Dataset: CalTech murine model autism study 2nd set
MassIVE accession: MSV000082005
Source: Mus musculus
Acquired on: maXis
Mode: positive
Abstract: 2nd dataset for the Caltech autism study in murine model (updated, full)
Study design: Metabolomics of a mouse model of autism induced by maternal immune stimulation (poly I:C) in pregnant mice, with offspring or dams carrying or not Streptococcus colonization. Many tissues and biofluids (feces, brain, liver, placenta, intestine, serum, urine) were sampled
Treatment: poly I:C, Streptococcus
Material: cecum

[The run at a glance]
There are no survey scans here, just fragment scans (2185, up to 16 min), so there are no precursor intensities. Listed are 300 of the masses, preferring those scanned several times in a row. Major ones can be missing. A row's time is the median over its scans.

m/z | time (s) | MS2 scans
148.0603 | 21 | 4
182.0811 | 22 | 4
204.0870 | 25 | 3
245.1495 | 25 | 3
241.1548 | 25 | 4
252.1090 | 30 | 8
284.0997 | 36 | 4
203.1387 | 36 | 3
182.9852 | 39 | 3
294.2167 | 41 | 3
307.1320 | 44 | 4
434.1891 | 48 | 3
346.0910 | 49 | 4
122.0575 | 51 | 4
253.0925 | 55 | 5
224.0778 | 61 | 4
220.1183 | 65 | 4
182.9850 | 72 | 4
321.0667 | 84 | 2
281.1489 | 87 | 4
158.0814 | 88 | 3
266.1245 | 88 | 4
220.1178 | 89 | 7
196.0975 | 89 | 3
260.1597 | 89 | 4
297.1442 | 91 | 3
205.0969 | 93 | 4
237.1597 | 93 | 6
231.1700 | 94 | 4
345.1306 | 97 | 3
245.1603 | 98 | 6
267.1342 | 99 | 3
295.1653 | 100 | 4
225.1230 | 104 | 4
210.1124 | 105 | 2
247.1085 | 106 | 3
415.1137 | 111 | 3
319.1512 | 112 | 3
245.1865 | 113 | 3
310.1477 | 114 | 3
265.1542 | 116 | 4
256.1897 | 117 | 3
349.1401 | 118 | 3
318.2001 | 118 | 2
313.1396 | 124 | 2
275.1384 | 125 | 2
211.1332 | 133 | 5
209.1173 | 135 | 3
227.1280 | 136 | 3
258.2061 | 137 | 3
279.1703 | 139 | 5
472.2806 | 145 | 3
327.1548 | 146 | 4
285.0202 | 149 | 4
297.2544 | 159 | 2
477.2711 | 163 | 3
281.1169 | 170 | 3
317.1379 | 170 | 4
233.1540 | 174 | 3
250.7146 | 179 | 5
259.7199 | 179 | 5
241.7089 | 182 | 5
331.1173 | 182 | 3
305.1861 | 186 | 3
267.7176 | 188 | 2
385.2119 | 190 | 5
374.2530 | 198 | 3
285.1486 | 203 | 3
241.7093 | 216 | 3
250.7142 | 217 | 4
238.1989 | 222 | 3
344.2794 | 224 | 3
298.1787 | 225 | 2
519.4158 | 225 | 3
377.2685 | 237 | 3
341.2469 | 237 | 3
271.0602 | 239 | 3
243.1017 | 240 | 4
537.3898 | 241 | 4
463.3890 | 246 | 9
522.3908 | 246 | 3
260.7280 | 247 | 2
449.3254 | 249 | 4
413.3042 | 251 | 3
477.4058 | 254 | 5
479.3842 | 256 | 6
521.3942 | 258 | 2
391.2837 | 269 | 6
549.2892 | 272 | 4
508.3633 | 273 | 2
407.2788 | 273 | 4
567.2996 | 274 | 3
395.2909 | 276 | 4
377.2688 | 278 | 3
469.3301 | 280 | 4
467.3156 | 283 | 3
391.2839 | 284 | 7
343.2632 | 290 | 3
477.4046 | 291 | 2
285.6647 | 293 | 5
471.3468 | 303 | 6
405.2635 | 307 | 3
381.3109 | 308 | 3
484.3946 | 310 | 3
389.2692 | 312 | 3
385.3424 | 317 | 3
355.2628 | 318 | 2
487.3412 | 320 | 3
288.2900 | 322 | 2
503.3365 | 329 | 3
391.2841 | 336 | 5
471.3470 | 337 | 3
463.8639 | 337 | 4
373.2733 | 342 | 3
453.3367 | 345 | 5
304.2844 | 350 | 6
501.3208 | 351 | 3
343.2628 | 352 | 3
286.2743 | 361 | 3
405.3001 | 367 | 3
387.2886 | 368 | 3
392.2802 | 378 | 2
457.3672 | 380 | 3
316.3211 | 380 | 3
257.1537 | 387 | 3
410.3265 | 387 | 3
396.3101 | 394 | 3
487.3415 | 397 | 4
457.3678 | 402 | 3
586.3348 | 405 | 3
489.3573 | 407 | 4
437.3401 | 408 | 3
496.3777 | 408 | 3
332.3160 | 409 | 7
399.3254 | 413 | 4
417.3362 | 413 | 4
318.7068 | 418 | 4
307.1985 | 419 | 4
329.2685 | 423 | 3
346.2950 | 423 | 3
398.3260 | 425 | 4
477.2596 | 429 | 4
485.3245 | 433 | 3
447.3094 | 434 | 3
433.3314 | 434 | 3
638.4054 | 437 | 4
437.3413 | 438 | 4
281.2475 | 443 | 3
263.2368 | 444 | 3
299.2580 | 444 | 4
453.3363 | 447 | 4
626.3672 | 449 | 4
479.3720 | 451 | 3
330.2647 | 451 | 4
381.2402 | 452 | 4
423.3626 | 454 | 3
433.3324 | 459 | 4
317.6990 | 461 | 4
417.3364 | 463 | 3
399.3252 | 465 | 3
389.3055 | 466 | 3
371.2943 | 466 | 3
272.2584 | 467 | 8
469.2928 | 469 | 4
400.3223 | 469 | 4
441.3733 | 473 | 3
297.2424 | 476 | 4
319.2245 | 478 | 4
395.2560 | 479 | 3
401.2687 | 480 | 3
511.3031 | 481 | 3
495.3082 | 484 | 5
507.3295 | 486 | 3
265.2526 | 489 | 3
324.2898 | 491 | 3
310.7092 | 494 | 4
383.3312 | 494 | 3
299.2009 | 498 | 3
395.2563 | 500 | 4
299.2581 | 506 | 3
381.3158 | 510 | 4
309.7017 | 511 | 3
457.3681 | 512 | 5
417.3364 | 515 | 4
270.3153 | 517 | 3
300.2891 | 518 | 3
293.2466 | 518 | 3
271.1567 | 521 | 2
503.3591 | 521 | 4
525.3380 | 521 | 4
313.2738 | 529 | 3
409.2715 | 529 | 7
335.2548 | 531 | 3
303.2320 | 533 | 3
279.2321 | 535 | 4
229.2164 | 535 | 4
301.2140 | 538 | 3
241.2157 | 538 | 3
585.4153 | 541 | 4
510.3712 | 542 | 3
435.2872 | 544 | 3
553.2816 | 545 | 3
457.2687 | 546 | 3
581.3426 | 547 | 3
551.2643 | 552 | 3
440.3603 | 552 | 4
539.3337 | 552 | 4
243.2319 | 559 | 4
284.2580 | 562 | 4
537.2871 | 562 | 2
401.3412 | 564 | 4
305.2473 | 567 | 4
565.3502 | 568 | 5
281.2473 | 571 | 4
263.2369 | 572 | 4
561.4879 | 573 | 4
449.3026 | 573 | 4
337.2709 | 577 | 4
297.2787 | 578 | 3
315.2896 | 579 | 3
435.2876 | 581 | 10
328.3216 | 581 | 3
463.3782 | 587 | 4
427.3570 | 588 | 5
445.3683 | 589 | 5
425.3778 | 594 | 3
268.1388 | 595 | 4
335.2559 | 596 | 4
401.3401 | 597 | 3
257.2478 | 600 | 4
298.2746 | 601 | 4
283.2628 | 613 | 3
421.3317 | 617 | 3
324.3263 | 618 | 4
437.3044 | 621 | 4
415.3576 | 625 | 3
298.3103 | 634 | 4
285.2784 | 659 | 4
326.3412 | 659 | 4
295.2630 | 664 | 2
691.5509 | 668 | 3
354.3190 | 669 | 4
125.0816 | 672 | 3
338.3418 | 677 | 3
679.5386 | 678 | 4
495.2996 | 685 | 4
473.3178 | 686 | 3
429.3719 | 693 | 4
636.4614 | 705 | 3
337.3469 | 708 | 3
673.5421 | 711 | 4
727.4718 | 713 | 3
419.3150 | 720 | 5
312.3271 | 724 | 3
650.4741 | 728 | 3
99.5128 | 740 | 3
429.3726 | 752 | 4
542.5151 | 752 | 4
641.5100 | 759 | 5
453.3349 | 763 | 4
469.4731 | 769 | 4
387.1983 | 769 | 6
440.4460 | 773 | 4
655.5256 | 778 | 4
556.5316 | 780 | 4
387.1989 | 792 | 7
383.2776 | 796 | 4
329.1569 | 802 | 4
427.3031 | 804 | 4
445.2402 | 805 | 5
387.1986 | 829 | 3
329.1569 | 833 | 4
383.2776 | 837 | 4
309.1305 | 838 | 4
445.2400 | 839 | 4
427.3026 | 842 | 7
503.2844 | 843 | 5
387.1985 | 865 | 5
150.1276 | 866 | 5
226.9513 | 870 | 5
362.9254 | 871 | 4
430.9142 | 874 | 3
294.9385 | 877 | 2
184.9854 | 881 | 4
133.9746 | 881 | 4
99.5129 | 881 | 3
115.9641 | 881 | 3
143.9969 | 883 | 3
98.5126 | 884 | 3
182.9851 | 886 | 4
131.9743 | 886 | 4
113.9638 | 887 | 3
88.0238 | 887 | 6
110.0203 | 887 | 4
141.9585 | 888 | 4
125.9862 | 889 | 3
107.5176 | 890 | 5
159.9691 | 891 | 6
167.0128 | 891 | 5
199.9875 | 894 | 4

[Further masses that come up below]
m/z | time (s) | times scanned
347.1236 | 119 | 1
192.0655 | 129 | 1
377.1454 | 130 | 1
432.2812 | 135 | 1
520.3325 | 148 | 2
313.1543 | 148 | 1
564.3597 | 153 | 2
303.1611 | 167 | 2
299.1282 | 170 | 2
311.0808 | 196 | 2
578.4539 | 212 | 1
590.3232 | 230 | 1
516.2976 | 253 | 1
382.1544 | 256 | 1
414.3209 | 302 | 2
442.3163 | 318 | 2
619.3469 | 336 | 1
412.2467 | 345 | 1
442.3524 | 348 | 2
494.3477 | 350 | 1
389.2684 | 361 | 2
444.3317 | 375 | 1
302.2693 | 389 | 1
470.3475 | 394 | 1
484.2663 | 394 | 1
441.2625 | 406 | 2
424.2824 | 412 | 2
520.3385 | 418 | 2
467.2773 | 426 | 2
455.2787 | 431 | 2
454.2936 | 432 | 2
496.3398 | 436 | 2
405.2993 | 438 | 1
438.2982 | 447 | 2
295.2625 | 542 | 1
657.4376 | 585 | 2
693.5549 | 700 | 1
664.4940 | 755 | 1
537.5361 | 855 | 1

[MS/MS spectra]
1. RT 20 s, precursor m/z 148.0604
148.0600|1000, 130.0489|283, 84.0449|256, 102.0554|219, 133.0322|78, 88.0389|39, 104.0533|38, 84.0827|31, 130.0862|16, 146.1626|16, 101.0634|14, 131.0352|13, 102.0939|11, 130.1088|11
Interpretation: glutamic acid, NC(CCC(=O)O)C(=O)O; C5H9NO4, [M+H]+. No standard was run. (p = 0.94). Class: Carboxylic acids and derivatives.
Structure candidates for C5H9NO4 [M+H]+, most likely first:
- glutamic acid, NC(CCC(=O)O)C(=O)O: 94%
- none of these: 6%

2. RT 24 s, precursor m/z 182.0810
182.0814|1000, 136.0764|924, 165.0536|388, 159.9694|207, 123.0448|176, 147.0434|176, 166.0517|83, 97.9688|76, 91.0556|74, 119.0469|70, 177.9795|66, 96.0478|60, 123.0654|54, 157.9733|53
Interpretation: Neutral losses: NH3 to 165.0536, H2O + NH3 to 147.0434, CH2O2 to 136.0764. Tyrosine, NC(Cc1ccc(O)cc1)C(=O)O; C9H11NO3, [M+H]+. No standard was run. A better scan would help confirm this. (p = 0.91).
Structure candidates for C9H11NO3 [M+H]+, most likely first:
- Tyrosine, NC(Cc1ccc(O)cc1)C(=O)O: 91%
- none of these: 9%

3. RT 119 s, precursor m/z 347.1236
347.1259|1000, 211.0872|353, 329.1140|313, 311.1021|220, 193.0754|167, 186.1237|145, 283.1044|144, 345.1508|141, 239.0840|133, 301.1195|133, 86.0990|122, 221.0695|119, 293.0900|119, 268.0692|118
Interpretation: Neutral losses: H2O to 329.1140, 2 H2O to 311.1021, CH2O2 to 301.1195. [M+H]+ of C17H18N2O6; best candidate, uncertain: Nifedipine, COC(=O)C1=C(C)NC(C)=C(C(=O)OC)C1c1ccccc1[N+](=O)[O-]. (p = 0.61). Class: Pyridines and derivatives.
Structure candidates for C17H18N2O6 [M+H]+, most likely first:
- Nifedipine, COC(=O)C1=C(C)NC(C)=C(C(=O)OC)C1c1ccccc1[N+](=O)[O-]: 64%
- none of these: 36%

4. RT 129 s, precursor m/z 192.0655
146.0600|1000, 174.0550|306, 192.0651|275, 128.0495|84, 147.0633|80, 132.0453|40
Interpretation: Neutral losses: H2O to 174.0550, CH2O2 to 146.0600. [M+H]+ of C10H9NO3; best candidate, uncertain: (2-oxo-2,3-dihydro-1H-indol-3-yl)acetic acid, O=C(O)CC1C(O)=Nc2ccccc21. (p = 0.54).
Structure candidates for C10H9NO3 [M+H]+, most likely first:
- (2-oxo-2,3-dihydro-1H-indol-3-yl)acetic acid, O=C(O)CC1C(O)=Nc2ccccc21: 54%
- 4-hydroxy-1,2-dihydroquinoline-2-carboxylic acid, O=C(O)C1C=C(O)c2ccccc2N1: 3%
- none of these: 43%

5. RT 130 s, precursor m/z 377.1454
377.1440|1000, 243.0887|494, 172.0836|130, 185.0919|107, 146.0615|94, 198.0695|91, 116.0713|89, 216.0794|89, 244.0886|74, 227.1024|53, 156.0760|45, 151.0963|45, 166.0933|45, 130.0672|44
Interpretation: [M+H]+ of C17H20N4O6; best candidate, uncertain: Riboflavin, Cc1cc2nc3c(=O)[nH]c(=O)nc-3n(CC(O)C(O)C(O)CO)c2cc1C. (p = 0.59).
Structure candidates for C17H20N4O6 [M+H]+, most likely first:
- Riboflavin, Cc1cc2nc3c(=O)[nH]c(=O)nc-3n(CC(O)C(O)C(O)CO)c2cc1C: 59%
- Cc1cc2nc(-c3nnco3)c(=O)n(CC(O)C(O)C(O)CO)c2cc1C: 8%
- Cc1cc2nc3[nH]c(=O)n(CC(O)C(O)C(O)CO)c(=O)c3nc2cc1C: 7%
- Cc1cccc2c1nc1c(=O)n(C)c(=O)nc-1n2CC(O)C(O)C(O)CO: 6%
- none of these: 20%

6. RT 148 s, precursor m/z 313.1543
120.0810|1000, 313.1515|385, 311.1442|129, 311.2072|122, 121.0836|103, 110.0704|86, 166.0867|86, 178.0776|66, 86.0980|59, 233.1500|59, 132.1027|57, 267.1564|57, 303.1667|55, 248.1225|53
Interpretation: [M+H]+ of C18H20N2O3; a weak lead is Phe-Phe, NC(Cc1ccccc1)C(=O)NC(Cc1ccccc1)C(=O)O or something close to it. (p = 0.57)

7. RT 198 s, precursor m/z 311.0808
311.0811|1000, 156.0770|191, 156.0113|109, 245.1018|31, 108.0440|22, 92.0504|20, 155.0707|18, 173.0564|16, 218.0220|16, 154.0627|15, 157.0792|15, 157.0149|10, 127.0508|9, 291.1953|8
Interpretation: Sulfadimethoxine, COc1cc(NS(=O)(=O)c2ccc(N)cc2)nc(OC)n1 or a close isomer (C12H14N4O4S, [M+H]+). (p = 0.98).
Structure candidates for C12H14N4O4S [M+H]+, most likely first:
- Sulfadimethoxine, COc1cc(NS(=O)(=O)c2ccc(N)cc2)nc(OC)n1: 39%
- sulphamoprine, COc1cc(OC)nc(NS(=O)(=O)c2ccc(N)cc2)n1: 9%
- Sulfadoxine, COc1ncnc(NS(=O)(=O)c2ccc(N)cc2)c1OC: 5%
- none of these: 47%

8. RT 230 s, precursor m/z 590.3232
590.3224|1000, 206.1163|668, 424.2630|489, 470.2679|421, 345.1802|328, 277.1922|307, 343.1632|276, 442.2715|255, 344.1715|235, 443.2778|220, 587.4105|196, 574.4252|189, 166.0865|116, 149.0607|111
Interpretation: A weak lead: LPC 22:6, C30H50NO7P, [M+Na]+. A better scan would help confirm this. (p = 0.57)

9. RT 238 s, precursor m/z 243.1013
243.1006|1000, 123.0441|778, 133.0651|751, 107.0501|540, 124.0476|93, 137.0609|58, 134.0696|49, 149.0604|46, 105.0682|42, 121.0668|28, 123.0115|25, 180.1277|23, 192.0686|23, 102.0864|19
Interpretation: Level 2: Equol | C15H14O3 | [M+H]+ | Oc1ccc(C2COc3cc(O)ccc3C2)cc1

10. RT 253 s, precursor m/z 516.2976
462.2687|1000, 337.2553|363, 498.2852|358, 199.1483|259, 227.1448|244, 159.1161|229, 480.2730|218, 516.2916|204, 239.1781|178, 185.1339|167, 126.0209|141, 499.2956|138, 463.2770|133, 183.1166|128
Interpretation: Neutral losses: H2O to 498.2852, 3 H2O to 462.2687. [M+H]+ of C26H45NO7S; a weak lead is Taurocholic acid, CC(CCC(=O)NCCS(=O)(=O)O)C1CCC2C3C(O)CC4CC(O)CCC4(C)C3CC(O)C12C or something close to it. (p = 0.58)

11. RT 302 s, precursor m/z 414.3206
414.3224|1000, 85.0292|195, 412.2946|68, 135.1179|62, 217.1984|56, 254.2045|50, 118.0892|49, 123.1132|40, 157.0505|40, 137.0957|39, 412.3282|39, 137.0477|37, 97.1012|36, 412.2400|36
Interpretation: [M+H]+ of CAR 16:1;O, C23H43NO5 (rule-based lipid annotation).

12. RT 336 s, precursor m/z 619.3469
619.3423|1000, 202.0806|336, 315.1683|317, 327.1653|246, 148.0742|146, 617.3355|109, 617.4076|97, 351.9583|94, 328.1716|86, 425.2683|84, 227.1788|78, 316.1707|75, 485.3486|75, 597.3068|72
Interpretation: Likely Stercobilinogen, CCC1C(=O)NC(Cc2[nH]c(Cc3[nH]c(CC4NC(=O)C(C)C4CC)c(C)c3CCC(=O)O)c(CCC(=O)O)c2C)C1C (C33H48N4O6, [M+Na]+). A better scan would help confirm this. (p = 0.71).
Structure candidates for C33H48N4O6 [M+Na]+, most likely first:
- Stercobilinogen, CCC1C(=O)NC(Cc2[nH]c(Cc3[nH]c(CC4NC(=O)C(C)C4CC)c(C)c3CCC(=O)O)c(CCC(=O)O)c2C)C1C: 71%
- none of these: 29%

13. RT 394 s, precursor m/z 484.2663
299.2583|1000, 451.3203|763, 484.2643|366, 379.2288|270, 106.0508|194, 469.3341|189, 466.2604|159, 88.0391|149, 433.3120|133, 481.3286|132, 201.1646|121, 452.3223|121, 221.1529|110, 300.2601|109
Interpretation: Probably LPS 15:0, C21H42NO9P, as [M+H]+.

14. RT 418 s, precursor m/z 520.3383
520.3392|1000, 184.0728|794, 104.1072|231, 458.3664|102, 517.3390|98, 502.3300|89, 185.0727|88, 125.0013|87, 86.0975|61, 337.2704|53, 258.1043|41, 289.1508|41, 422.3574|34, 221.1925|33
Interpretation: Lipid: LPC 18:2 (C26H50NO7P, [M+H]+). Double-bond position and branching are not determined.

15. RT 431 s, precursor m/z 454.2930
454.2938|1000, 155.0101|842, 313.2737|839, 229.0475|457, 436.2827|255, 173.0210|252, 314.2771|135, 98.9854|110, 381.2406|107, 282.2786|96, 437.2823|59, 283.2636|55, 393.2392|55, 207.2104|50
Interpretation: Lipid: LPE 16:0 (C21H44NO7P, [M+H]+).

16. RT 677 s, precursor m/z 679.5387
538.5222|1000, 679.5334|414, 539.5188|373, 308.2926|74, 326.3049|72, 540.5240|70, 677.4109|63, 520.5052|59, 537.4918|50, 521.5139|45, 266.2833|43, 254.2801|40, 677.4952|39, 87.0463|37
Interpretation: Neutral losses: C2H8NO4P to 538.5222. A weak lead: PE-Cer 34:0;O3, C36H75N2O7P, [M+H]+. (p = 0.60)

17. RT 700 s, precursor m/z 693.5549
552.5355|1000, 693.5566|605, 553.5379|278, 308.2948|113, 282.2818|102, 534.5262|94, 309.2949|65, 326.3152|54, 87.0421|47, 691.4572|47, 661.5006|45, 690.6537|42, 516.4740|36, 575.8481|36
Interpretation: Neutral losses: C2H8NO4P to 552.5355. A weak lead: PE-Cer 35:0;O3, C37H77N2O7P, [M+H]+. (p = 0.58)

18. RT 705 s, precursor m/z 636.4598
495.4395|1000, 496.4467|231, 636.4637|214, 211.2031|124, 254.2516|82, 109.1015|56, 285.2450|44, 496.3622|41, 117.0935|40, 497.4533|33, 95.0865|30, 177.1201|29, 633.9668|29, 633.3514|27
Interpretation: Fragments are those of a phosphatidylethanolamine. Mass fits PE 28:0, C33H66NO8P, as [M+H]+.

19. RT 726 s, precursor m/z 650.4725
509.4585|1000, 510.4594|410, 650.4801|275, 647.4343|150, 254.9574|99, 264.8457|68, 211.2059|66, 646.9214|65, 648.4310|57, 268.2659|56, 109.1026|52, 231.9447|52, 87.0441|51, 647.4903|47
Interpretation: PE 29:0, C34H68NO8P, [M+H]+; phosphatidylethanolamine by its class-specific fragments.

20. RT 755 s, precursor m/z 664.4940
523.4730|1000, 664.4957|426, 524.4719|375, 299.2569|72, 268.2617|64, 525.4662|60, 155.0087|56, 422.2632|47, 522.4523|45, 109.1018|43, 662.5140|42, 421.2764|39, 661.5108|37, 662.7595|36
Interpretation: phosphatidylethanolamine; PE 30:0; C35H70NO8P; [M+H]+.

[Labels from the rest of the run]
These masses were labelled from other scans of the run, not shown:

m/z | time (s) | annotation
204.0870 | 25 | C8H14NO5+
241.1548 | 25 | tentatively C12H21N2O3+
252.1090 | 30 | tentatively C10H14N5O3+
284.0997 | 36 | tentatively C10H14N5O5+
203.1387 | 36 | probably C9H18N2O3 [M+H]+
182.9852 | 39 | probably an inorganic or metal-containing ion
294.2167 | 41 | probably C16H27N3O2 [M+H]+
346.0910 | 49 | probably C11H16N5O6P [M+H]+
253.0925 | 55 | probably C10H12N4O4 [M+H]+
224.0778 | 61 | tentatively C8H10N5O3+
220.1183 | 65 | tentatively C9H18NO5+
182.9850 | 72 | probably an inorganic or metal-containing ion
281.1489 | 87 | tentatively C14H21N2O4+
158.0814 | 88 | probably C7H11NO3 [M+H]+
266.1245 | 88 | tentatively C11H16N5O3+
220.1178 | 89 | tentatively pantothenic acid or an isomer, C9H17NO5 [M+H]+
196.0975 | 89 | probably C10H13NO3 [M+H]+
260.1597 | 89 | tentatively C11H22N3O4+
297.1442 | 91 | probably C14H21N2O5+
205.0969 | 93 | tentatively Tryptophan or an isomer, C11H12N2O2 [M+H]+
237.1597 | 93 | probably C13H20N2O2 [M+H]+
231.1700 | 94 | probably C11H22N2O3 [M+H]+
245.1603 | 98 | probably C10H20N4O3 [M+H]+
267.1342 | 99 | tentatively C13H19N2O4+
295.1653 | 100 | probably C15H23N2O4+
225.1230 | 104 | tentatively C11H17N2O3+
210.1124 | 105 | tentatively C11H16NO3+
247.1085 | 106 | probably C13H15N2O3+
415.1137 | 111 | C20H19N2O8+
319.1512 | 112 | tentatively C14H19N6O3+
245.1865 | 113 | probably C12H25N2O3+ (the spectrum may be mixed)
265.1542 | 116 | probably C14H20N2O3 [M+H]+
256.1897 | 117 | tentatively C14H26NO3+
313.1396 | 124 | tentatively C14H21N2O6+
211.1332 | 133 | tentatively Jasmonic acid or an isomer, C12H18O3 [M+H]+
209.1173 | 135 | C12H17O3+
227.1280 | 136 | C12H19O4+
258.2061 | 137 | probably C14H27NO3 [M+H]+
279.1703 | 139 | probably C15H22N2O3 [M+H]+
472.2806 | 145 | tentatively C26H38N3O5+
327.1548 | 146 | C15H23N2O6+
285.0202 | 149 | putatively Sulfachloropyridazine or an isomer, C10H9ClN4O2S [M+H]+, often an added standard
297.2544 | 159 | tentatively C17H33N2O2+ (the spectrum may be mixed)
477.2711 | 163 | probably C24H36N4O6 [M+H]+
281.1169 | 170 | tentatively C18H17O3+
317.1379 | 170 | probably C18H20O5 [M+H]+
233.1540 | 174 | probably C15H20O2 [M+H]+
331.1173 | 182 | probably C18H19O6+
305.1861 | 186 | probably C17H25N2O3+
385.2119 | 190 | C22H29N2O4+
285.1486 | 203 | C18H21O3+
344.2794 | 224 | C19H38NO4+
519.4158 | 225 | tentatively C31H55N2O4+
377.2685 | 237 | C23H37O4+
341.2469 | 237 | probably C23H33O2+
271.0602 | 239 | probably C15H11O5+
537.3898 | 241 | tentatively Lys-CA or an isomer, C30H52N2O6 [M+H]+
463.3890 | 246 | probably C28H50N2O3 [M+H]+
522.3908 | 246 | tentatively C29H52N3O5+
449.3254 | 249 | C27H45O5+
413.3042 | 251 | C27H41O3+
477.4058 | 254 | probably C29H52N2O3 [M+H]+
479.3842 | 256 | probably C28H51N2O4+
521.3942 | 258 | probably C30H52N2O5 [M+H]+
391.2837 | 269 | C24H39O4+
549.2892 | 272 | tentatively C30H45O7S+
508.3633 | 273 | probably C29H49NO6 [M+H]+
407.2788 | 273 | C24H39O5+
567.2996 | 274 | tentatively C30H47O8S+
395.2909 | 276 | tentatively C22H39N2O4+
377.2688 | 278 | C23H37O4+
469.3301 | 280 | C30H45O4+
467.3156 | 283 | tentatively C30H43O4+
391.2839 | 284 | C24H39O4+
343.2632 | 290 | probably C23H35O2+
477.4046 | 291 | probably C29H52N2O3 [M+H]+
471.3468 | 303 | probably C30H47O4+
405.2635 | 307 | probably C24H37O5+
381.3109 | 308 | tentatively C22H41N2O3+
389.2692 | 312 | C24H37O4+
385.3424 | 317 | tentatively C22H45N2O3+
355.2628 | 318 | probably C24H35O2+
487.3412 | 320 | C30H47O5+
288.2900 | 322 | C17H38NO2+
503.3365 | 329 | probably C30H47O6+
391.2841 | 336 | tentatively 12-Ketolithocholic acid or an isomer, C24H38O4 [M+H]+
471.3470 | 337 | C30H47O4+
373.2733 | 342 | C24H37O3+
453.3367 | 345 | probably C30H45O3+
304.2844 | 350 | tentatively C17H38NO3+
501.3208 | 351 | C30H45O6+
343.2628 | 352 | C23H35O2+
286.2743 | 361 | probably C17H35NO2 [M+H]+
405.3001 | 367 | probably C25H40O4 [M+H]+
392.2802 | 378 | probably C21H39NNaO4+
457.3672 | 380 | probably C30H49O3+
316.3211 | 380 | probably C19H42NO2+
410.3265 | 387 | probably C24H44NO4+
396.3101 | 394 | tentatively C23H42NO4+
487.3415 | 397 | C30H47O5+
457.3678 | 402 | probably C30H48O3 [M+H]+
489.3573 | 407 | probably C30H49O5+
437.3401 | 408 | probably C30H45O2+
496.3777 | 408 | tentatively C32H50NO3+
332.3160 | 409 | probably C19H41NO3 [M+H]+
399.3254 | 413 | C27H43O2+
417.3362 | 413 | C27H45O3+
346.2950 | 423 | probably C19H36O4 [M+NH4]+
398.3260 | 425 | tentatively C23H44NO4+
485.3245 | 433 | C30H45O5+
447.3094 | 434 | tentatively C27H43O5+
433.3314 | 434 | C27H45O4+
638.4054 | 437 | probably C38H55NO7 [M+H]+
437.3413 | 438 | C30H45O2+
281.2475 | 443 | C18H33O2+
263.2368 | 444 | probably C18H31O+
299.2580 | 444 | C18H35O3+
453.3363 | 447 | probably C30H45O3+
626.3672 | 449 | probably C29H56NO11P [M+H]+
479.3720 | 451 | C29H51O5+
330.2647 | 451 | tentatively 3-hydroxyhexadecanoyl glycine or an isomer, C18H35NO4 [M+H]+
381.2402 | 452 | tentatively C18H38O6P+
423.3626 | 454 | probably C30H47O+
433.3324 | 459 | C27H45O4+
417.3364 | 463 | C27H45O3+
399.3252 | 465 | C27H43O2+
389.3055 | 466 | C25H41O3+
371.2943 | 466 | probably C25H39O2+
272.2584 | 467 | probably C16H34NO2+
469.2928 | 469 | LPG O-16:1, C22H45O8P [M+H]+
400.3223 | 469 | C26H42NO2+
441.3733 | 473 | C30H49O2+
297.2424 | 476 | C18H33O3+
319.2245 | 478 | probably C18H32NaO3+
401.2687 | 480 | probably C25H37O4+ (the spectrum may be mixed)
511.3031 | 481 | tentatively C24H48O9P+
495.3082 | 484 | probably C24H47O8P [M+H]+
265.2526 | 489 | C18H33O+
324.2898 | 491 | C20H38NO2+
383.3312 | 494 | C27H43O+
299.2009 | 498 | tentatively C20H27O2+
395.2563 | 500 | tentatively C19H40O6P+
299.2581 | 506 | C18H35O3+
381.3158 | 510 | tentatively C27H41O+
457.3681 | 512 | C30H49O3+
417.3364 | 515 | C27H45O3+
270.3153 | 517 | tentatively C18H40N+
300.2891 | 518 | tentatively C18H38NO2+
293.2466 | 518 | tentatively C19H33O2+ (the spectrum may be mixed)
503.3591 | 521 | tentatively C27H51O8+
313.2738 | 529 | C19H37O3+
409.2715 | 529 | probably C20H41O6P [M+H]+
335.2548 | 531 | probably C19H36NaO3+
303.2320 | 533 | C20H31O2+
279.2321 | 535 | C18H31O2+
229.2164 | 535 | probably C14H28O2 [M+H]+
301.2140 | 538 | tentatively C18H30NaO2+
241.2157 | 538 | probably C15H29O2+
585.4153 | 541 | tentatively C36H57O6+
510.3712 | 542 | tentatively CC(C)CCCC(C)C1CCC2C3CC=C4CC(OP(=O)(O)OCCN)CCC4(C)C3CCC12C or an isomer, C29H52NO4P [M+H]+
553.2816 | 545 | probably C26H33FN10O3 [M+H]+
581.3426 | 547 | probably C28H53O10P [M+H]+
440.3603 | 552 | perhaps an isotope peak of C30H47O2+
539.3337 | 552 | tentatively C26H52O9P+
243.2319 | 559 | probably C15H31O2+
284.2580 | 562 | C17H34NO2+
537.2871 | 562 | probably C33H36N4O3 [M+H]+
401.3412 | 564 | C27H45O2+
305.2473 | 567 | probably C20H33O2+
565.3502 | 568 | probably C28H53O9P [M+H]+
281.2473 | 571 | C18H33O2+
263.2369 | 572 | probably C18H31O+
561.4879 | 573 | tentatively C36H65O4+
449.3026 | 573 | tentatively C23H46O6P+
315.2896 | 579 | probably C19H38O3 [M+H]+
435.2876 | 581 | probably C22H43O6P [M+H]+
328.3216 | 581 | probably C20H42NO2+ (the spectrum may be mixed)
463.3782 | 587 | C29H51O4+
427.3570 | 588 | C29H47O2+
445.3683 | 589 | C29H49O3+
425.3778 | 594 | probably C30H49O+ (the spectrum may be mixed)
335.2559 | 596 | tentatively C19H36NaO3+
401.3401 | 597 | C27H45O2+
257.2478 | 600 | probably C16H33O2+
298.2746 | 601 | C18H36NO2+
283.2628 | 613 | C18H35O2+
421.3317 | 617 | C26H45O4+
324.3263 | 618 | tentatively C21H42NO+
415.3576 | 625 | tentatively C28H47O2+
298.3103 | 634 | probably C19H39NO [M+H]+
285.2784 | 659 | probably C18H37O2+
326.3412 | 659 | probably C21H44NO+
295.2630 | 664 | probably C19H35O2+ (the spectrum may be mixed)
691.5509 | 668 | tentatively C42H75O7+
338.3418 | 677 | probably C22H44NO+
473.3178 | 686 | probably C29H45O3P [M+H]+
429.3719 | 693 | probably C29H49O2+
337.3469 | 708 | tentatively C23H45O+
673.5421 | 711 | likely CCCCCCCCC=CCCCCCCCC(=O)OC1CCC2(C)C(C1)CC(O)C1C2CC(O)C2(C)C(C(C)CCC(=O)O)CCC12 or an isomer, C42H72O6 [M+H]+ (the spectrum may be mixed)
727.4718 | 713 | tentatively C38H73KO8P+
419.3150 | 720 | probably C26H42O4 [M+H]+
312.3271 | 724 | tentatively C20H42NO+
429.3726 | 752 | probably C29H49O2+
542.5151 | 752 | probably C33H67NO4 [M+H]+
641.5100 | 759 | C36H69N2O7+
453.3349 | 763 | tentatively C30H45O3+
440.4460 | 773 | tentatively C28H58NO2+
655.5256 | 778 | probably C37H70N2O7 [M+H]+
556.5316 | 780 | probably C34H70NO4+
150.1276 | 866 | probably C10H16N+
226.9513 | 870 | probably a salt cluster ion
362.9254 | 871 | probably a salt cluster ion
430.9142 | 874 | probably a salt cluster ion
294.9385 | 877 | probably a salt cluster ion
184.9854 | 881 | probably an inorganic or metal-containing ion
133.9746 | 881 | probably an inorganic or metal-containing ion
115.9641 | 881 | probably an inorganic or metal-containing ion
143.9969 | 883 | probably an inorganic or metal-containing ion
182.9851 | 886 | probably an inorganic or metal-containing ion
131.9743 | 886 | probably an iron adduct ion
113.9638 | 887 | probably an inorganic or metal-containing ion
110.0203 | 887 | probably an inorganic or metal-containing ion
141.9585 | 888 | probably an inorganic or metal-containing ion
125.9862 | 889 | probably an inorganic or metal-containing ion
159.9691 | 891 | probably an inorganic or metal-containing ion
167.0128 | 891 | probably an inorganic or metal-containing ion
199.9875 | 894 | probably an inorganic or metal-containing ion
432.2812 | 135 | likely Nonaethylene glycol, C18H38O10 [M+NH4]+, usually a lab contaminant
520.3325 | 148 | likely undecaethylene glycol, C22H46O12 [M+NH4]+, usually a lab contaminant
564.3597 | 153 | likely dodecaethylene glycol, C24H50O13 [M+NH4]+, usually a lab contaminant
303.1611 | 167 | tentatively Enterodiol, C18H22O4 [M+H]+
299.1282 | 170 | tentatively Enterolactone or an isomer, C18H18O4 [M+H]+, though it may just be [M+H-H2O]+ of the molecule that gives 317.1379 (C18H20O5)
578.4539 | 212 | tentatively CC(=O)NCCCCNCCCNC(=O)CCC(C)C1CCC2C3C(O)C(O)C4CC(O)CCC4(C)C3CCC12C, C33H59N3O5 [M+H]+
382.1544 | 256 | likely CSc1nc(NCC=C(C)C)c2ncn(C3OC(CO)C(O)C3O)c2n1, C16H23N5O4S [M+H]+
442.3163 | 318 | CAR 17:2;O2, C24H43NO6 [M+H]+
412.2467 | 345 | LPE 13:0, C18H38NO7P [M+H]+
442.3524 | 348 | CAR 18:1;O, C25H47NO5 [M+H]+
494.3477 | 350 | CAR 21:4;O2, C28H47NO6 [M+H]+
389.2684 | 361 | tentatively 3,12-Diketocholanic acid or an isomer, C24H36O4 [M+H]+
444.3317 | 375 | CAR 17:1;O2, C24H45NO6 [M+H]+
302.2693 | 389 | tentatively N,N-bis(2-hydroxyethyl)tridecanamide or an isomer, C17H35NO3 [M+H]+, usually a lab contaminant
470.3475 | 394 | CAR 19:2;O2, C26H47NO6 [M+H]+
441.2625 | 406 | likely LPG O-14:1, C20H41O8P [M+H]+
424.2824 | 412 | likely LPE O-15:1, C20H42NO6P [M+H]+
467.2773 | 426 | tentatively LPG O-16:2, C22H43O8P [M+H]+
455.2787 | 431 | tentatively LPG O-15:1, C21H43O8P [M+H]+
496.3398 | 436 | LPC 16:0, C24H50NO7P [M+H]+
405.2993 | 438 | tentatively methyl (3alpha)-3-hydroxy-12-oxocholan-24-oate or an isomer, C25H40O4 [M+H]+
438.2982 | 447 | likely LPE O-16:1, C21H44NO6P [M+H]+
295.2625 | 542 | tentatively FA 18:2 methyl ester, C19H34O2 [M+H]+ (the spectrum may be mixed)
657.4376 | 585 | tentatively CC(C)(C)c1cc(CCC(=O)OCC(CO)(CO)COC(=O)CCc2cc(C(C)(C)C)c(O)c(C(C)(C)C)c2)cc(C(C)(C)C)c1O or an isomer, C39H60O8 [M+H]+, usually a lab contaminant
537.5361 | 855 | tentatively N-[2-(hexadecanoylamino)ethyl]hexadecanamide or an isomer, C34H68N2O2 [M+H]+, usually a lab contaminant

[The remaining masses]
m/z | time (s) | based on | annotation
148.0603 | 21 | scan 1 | glutamic acid, C5H9NO4 [M+H]+
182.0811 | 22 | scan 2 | likely Tyrosine, C9H11NO3 [M+H]+
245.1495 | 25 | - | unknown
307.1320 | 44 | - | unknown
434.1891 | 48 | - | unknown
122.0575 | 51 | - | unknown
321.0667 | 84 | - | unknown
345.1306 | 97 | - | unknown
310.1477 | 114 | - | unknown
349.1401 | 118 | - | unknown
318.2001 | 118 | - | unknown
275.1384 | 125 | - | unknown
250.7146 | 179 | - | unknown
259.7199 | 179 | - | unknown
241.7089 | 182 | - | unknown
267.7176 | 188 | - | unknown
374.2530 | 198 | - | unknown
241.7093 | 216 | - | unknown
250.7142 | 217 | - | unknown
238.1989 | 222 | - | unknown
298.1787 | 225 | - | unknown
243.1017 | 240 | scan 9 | putatively Equol, C15H14O3 [M+H]+
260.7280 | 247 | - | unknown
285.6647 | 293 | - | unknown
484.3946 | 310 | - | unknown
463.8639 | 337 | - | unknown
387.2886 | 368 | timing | probably [M+H-H2O]+ of the molecule that gives 405.3001 (C25H40O4)
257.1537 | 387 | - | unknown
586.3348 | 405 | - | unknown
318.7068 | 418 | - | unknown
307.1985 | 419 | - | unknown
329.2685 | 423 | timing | probably [M+H]+ of the molecule that gives 346.2950 (C19H36O4)
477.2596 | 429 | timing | probably [M+Na]+ of the molecule that gives 455.2787 (tentatively LPG O-15:1)
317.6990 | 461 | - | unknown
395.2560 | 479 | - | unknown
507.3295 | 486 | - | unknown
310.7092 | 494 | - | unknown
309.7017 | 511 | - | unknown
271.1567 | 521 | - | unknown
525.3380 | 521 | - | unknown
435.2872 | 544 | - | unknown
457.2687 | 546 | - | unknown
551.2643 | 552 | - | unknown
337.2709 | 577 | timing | probably [M+Na]+ of the molecule that gives 315.2896 (C19H38O3)
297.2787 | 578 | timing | probably [M+H-H2O]+ of the molecule that gives 315.2896 (C19H38O3)
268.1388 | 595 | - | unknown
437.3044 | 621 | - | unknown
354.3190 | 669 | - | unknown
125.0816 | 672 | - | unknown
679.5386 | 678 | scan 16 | tentatively PE-Cer 34:0;O3, C36H75N2O7P [M+H]+
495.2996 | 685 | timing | probably [M+Na]+ of the molecule that gives 473.3178 (C29H45O3P)
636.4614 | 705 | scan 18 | PE 28:0, C33H66NO8P [M+H]+
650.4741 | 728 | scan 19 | PE 29:0, C34H68NO8P [M+H]+
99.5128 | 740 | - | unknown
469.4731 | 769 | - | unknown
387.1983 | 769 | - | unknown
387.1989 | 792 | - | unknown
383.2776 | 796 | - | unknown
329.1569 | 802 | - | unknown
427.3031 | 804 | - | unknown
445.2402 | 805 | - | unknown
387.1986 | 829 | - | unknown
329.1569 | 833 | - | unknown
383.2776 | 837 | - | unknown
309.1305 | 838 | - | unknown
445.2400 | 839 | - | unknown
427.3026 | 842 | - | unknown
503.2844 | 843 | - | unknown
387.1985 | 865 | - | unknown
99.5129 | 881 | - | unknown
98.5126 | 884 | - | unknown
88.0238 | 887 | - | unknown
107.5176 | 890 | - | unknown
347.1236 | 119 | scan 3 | tentatively Nifedipine, C17H18N2O6 [M+H]+
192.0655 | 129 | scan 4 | tentatively (2-oxo-2,3-dihydro-1H-indol-3-yl)acetic acid, C10H9NO3 [M+H]+
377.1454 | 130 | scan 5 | tentatively Riboflavin, C17H20N4O6 [M+H]+
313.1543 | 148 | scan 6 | tentatively Phe-Phe or an isomer, C18H20N2O3 [M+H]+
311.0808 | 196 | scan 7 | Sulfadimethoxine or an isomer, C12H14N4O4S [M+H]+, often an added standard
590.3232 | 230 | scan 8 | tentatively LPC 22:6, C30H50NO7P [M+Na]+
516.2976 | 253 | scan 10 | tentatively Taurocholic acid or an isomer, C26H45NO7S [M+H]+
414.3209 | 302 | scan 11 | CAR 16:1;O, C23H43NO5 [M+H]+
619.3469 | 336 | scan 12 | likely Stercobilinogen, C33H48N4O6 [M+Na]+
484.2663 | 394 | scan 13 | likely LPS 15:0, C21H42NO9P [M+H]+
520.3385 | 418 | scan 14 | LPC 18:2, C26H50NO7P [M+H]+
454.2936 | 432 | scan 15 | LPE 16:0, C21H44NO7P [M+H]+
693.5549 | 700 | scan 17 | tentatively PE-Cer 35:0;O3, C37H77N2O7P [M+H]+
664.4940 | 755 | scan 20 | PE 30:0, C35H70NO8P [M+H]+

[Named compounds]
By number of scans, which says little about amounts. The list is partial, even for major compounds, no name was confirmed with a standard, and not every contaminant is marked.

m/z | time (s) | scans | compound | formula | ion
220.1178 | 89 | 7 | tentatively pantothenic acid or an isomer | C9H17NO5 | [M+H]+
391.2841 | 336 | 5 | tentatively 12-Ketolithocholic acid or an isomer | C24H38O4 | [M+H]+
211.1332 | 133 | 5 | tentatively Jasmonic acid or an isomer | C12H18O3 | [M+H]+
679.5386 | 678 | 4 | tentatively PE-Cer 34:0;O3 | C36H75N2O7P | [M+H]+
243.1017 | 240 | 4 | putatively Equol | C15H14O3 | [M+H]+
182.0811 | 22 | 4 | likely Tyrosine | C9H11NO3 | [M+H]+
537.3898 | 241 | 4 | tentatively Lys-CA or an isomer | C30H52N2O6 | [M+H]+
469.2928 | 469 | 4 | LPG O-16:1 | C22H45O8P | [M+H]+
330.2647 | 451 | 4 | tentatively 3-hydroxyhexadecanoyl glycine or an isomer | C18H35NO4 | [M+H]+
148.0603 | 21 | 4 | glutamic acid | C5H9NO4 | [M+H]+
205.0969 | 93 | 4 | tentatively Tryptophan or an isomer | C11H12N2O2 | [M+H]+
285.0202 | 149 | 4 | putatively Sulfachloropyridazine or an isomer, often an added standard | C10H9ClN4O2S | [M+H]+
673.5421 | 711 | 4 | likely CCCCCCCCC=CCCCCCCCC(=O)OC1CCC2(C)C(C1)CC(O)C1C2CC(O)C2(C)C(C(C)CCC(=O)O)CCC12 or an isomer (the spectrum may be mixed) | C42H72O6 | [M+H]+
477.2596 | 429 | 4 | tentatively LPG O-15:1 | C21H43O8P | probably [M+Na]+
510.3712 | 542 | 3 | tentatively CC(C)CCCC(C)C1CCC2C3CC=C4CC(OP(=O)(O)OCCN)CCC4(C)C3CCC12C or an isomer | C29H52NO4P | [M+H]+
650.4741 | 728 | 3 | PE 29:0 | C34H68NO8P | [M+H]+
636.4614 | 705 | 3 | PE 28:0 | C33H66NO8P | [M+H]+
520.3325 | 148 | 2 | likely undecaethylene glycol, usually a lab contaminant | C22H46O12 | [M+NH4]+
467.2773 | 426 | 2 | tentatively LPG O-16:2 | C22H43O8P | [M+H]+
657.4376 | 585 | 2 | tentatively CC(C)(C)c1cc(CCC(=O)OCC(CO)(CO)COC(=O)CCc2cc(C(C)(C)C)c(O)c(C(C)(C)C)c2)cc(C(C)(C)C)c1O or an isomer, usually a lab contaminant | C39H60O8 | [M+H]+
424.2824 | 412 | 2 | likely LPE O-15:1 | C20H42NO6P | [M+H]+
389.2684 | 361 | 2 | tentatively 3,12-Diketocholanic acid or an isomer | C24H36O4 | [M+H]+
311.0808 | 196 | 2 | Sulfadimethoxine or an isomer, often an added standard | C12H14N4O4S | [M+H]+
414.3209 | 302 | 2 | CAR 16:1;O | C23H43NO5 | [M+H]+
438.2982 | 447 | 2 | likely LPE O-16:1 | C21H44NO6P | [M+H]+
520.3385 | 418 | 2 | LPC 18:2 | C26H50NO7P | [M+H]+
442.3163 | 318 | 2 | CAR 17:2;O2 | C24H43NO6 | [M+H]+
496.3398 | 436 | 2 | LPC 16:0 | C24H50NO7P | [M+H]+
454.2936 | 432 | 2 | LPE 16:0 | C21H44NO7P | [M+H]+
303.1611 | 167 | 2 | tentatively Enterodiol | C18H22O4 | [M+H]+
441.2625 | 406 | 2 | likely LPG O-14:1 | C20H41O8P | [M+H]+
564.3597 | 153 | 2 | likely dodecaethylene glycol, usually a lab contaminant | C24H50O13 | [M+NH4]+
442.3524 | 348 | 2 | CAR 18:1;O | C25H47NO5 | [M+H]+
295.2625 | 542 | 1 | tentatively FA 18:2 methyl ester (the spectrum may be mixed) | C19H34O2 | [M+H]+
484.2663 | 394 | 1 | likely LPS 15:0 | C21H42NO9P | [M+H]+
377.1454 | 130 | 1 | tentatively Riboflavin | C17H20N4O6 | [M+H]+
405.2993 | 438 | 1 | tentatively methyl (3alpha)-3-hydroxy-12-oxocholan-24-oate or an isomer | C25H40O4 | [M+H]+
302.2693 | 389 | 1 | tentatively N,N-bis(2-hydroxyethyl)tridecanamide or an isomer, usually a lab contaminant | C17H35NO3 | [M+H]+
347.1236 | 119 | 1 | tentatively Nifedipine | C17H18N2O6 | [M+H]+
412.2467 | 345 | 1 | LPE 13:0 | C18H38NO7P | [M+H]+
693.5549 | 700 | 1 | tentatively PE-Cer 35:0;O3 | C37H77N2O7P | [M+H]+
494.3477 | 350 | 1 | CAR 21:4;O2 | C28H47NO6 | [M+H]+
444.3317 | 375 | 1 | CAR 17:1;O2 | C24H45NO6 | [M+H]+
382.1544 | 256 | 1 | likely CSc1nc(NCC=C(C)C)c2ncn(C3OC(CO)C(O)C3O)c2n1 | C16H23N5O4S | [M+H]+
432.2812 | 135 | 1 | likely Nonaethylene glycol, usually a lab contaminant | C18H38O10 | [M+NH4]+
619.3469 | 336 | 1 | likely Stercobilinogen | C33H48N4O6 | [M+Na]+
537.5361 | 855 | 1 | tentatively N-[2-(hexadecanoylamino)ethyl]hexadecanamide or an isomer, usually a lab contaminant | C34H68N2O2 | [M+H]+
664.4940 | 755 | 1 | PE 30:0 | C35H70NO8P | [M+H]+
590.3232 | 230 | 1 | tentatively LPC 22:6 | C30H50NO7P | [M+Na]+
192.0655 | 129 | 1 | tentatively (2-oxo-2,3-dihydro-1H-indol-3-yl)acetic acid | C10H9NO3 | [M+H]+
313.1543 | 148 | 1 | tentatively Phe-Phe or an isomer | C18H20N2O3 | [M+H]+
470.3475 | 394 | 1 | CAR 19:2;O2 | C26H47NO6 | [M+H]+
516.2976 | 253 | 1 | tentatively Taurocholic acid or an isomer | C26H45NO7S | [M+H]+
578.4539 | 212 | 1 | tentatively CC(=O)NCCCCNCCCNC(=O)CCC(C)C1CCC2C3C(O)C(O)C4CC(O)CCC4(C)C3CCC12C | C33H59N3O5 | [M+H]+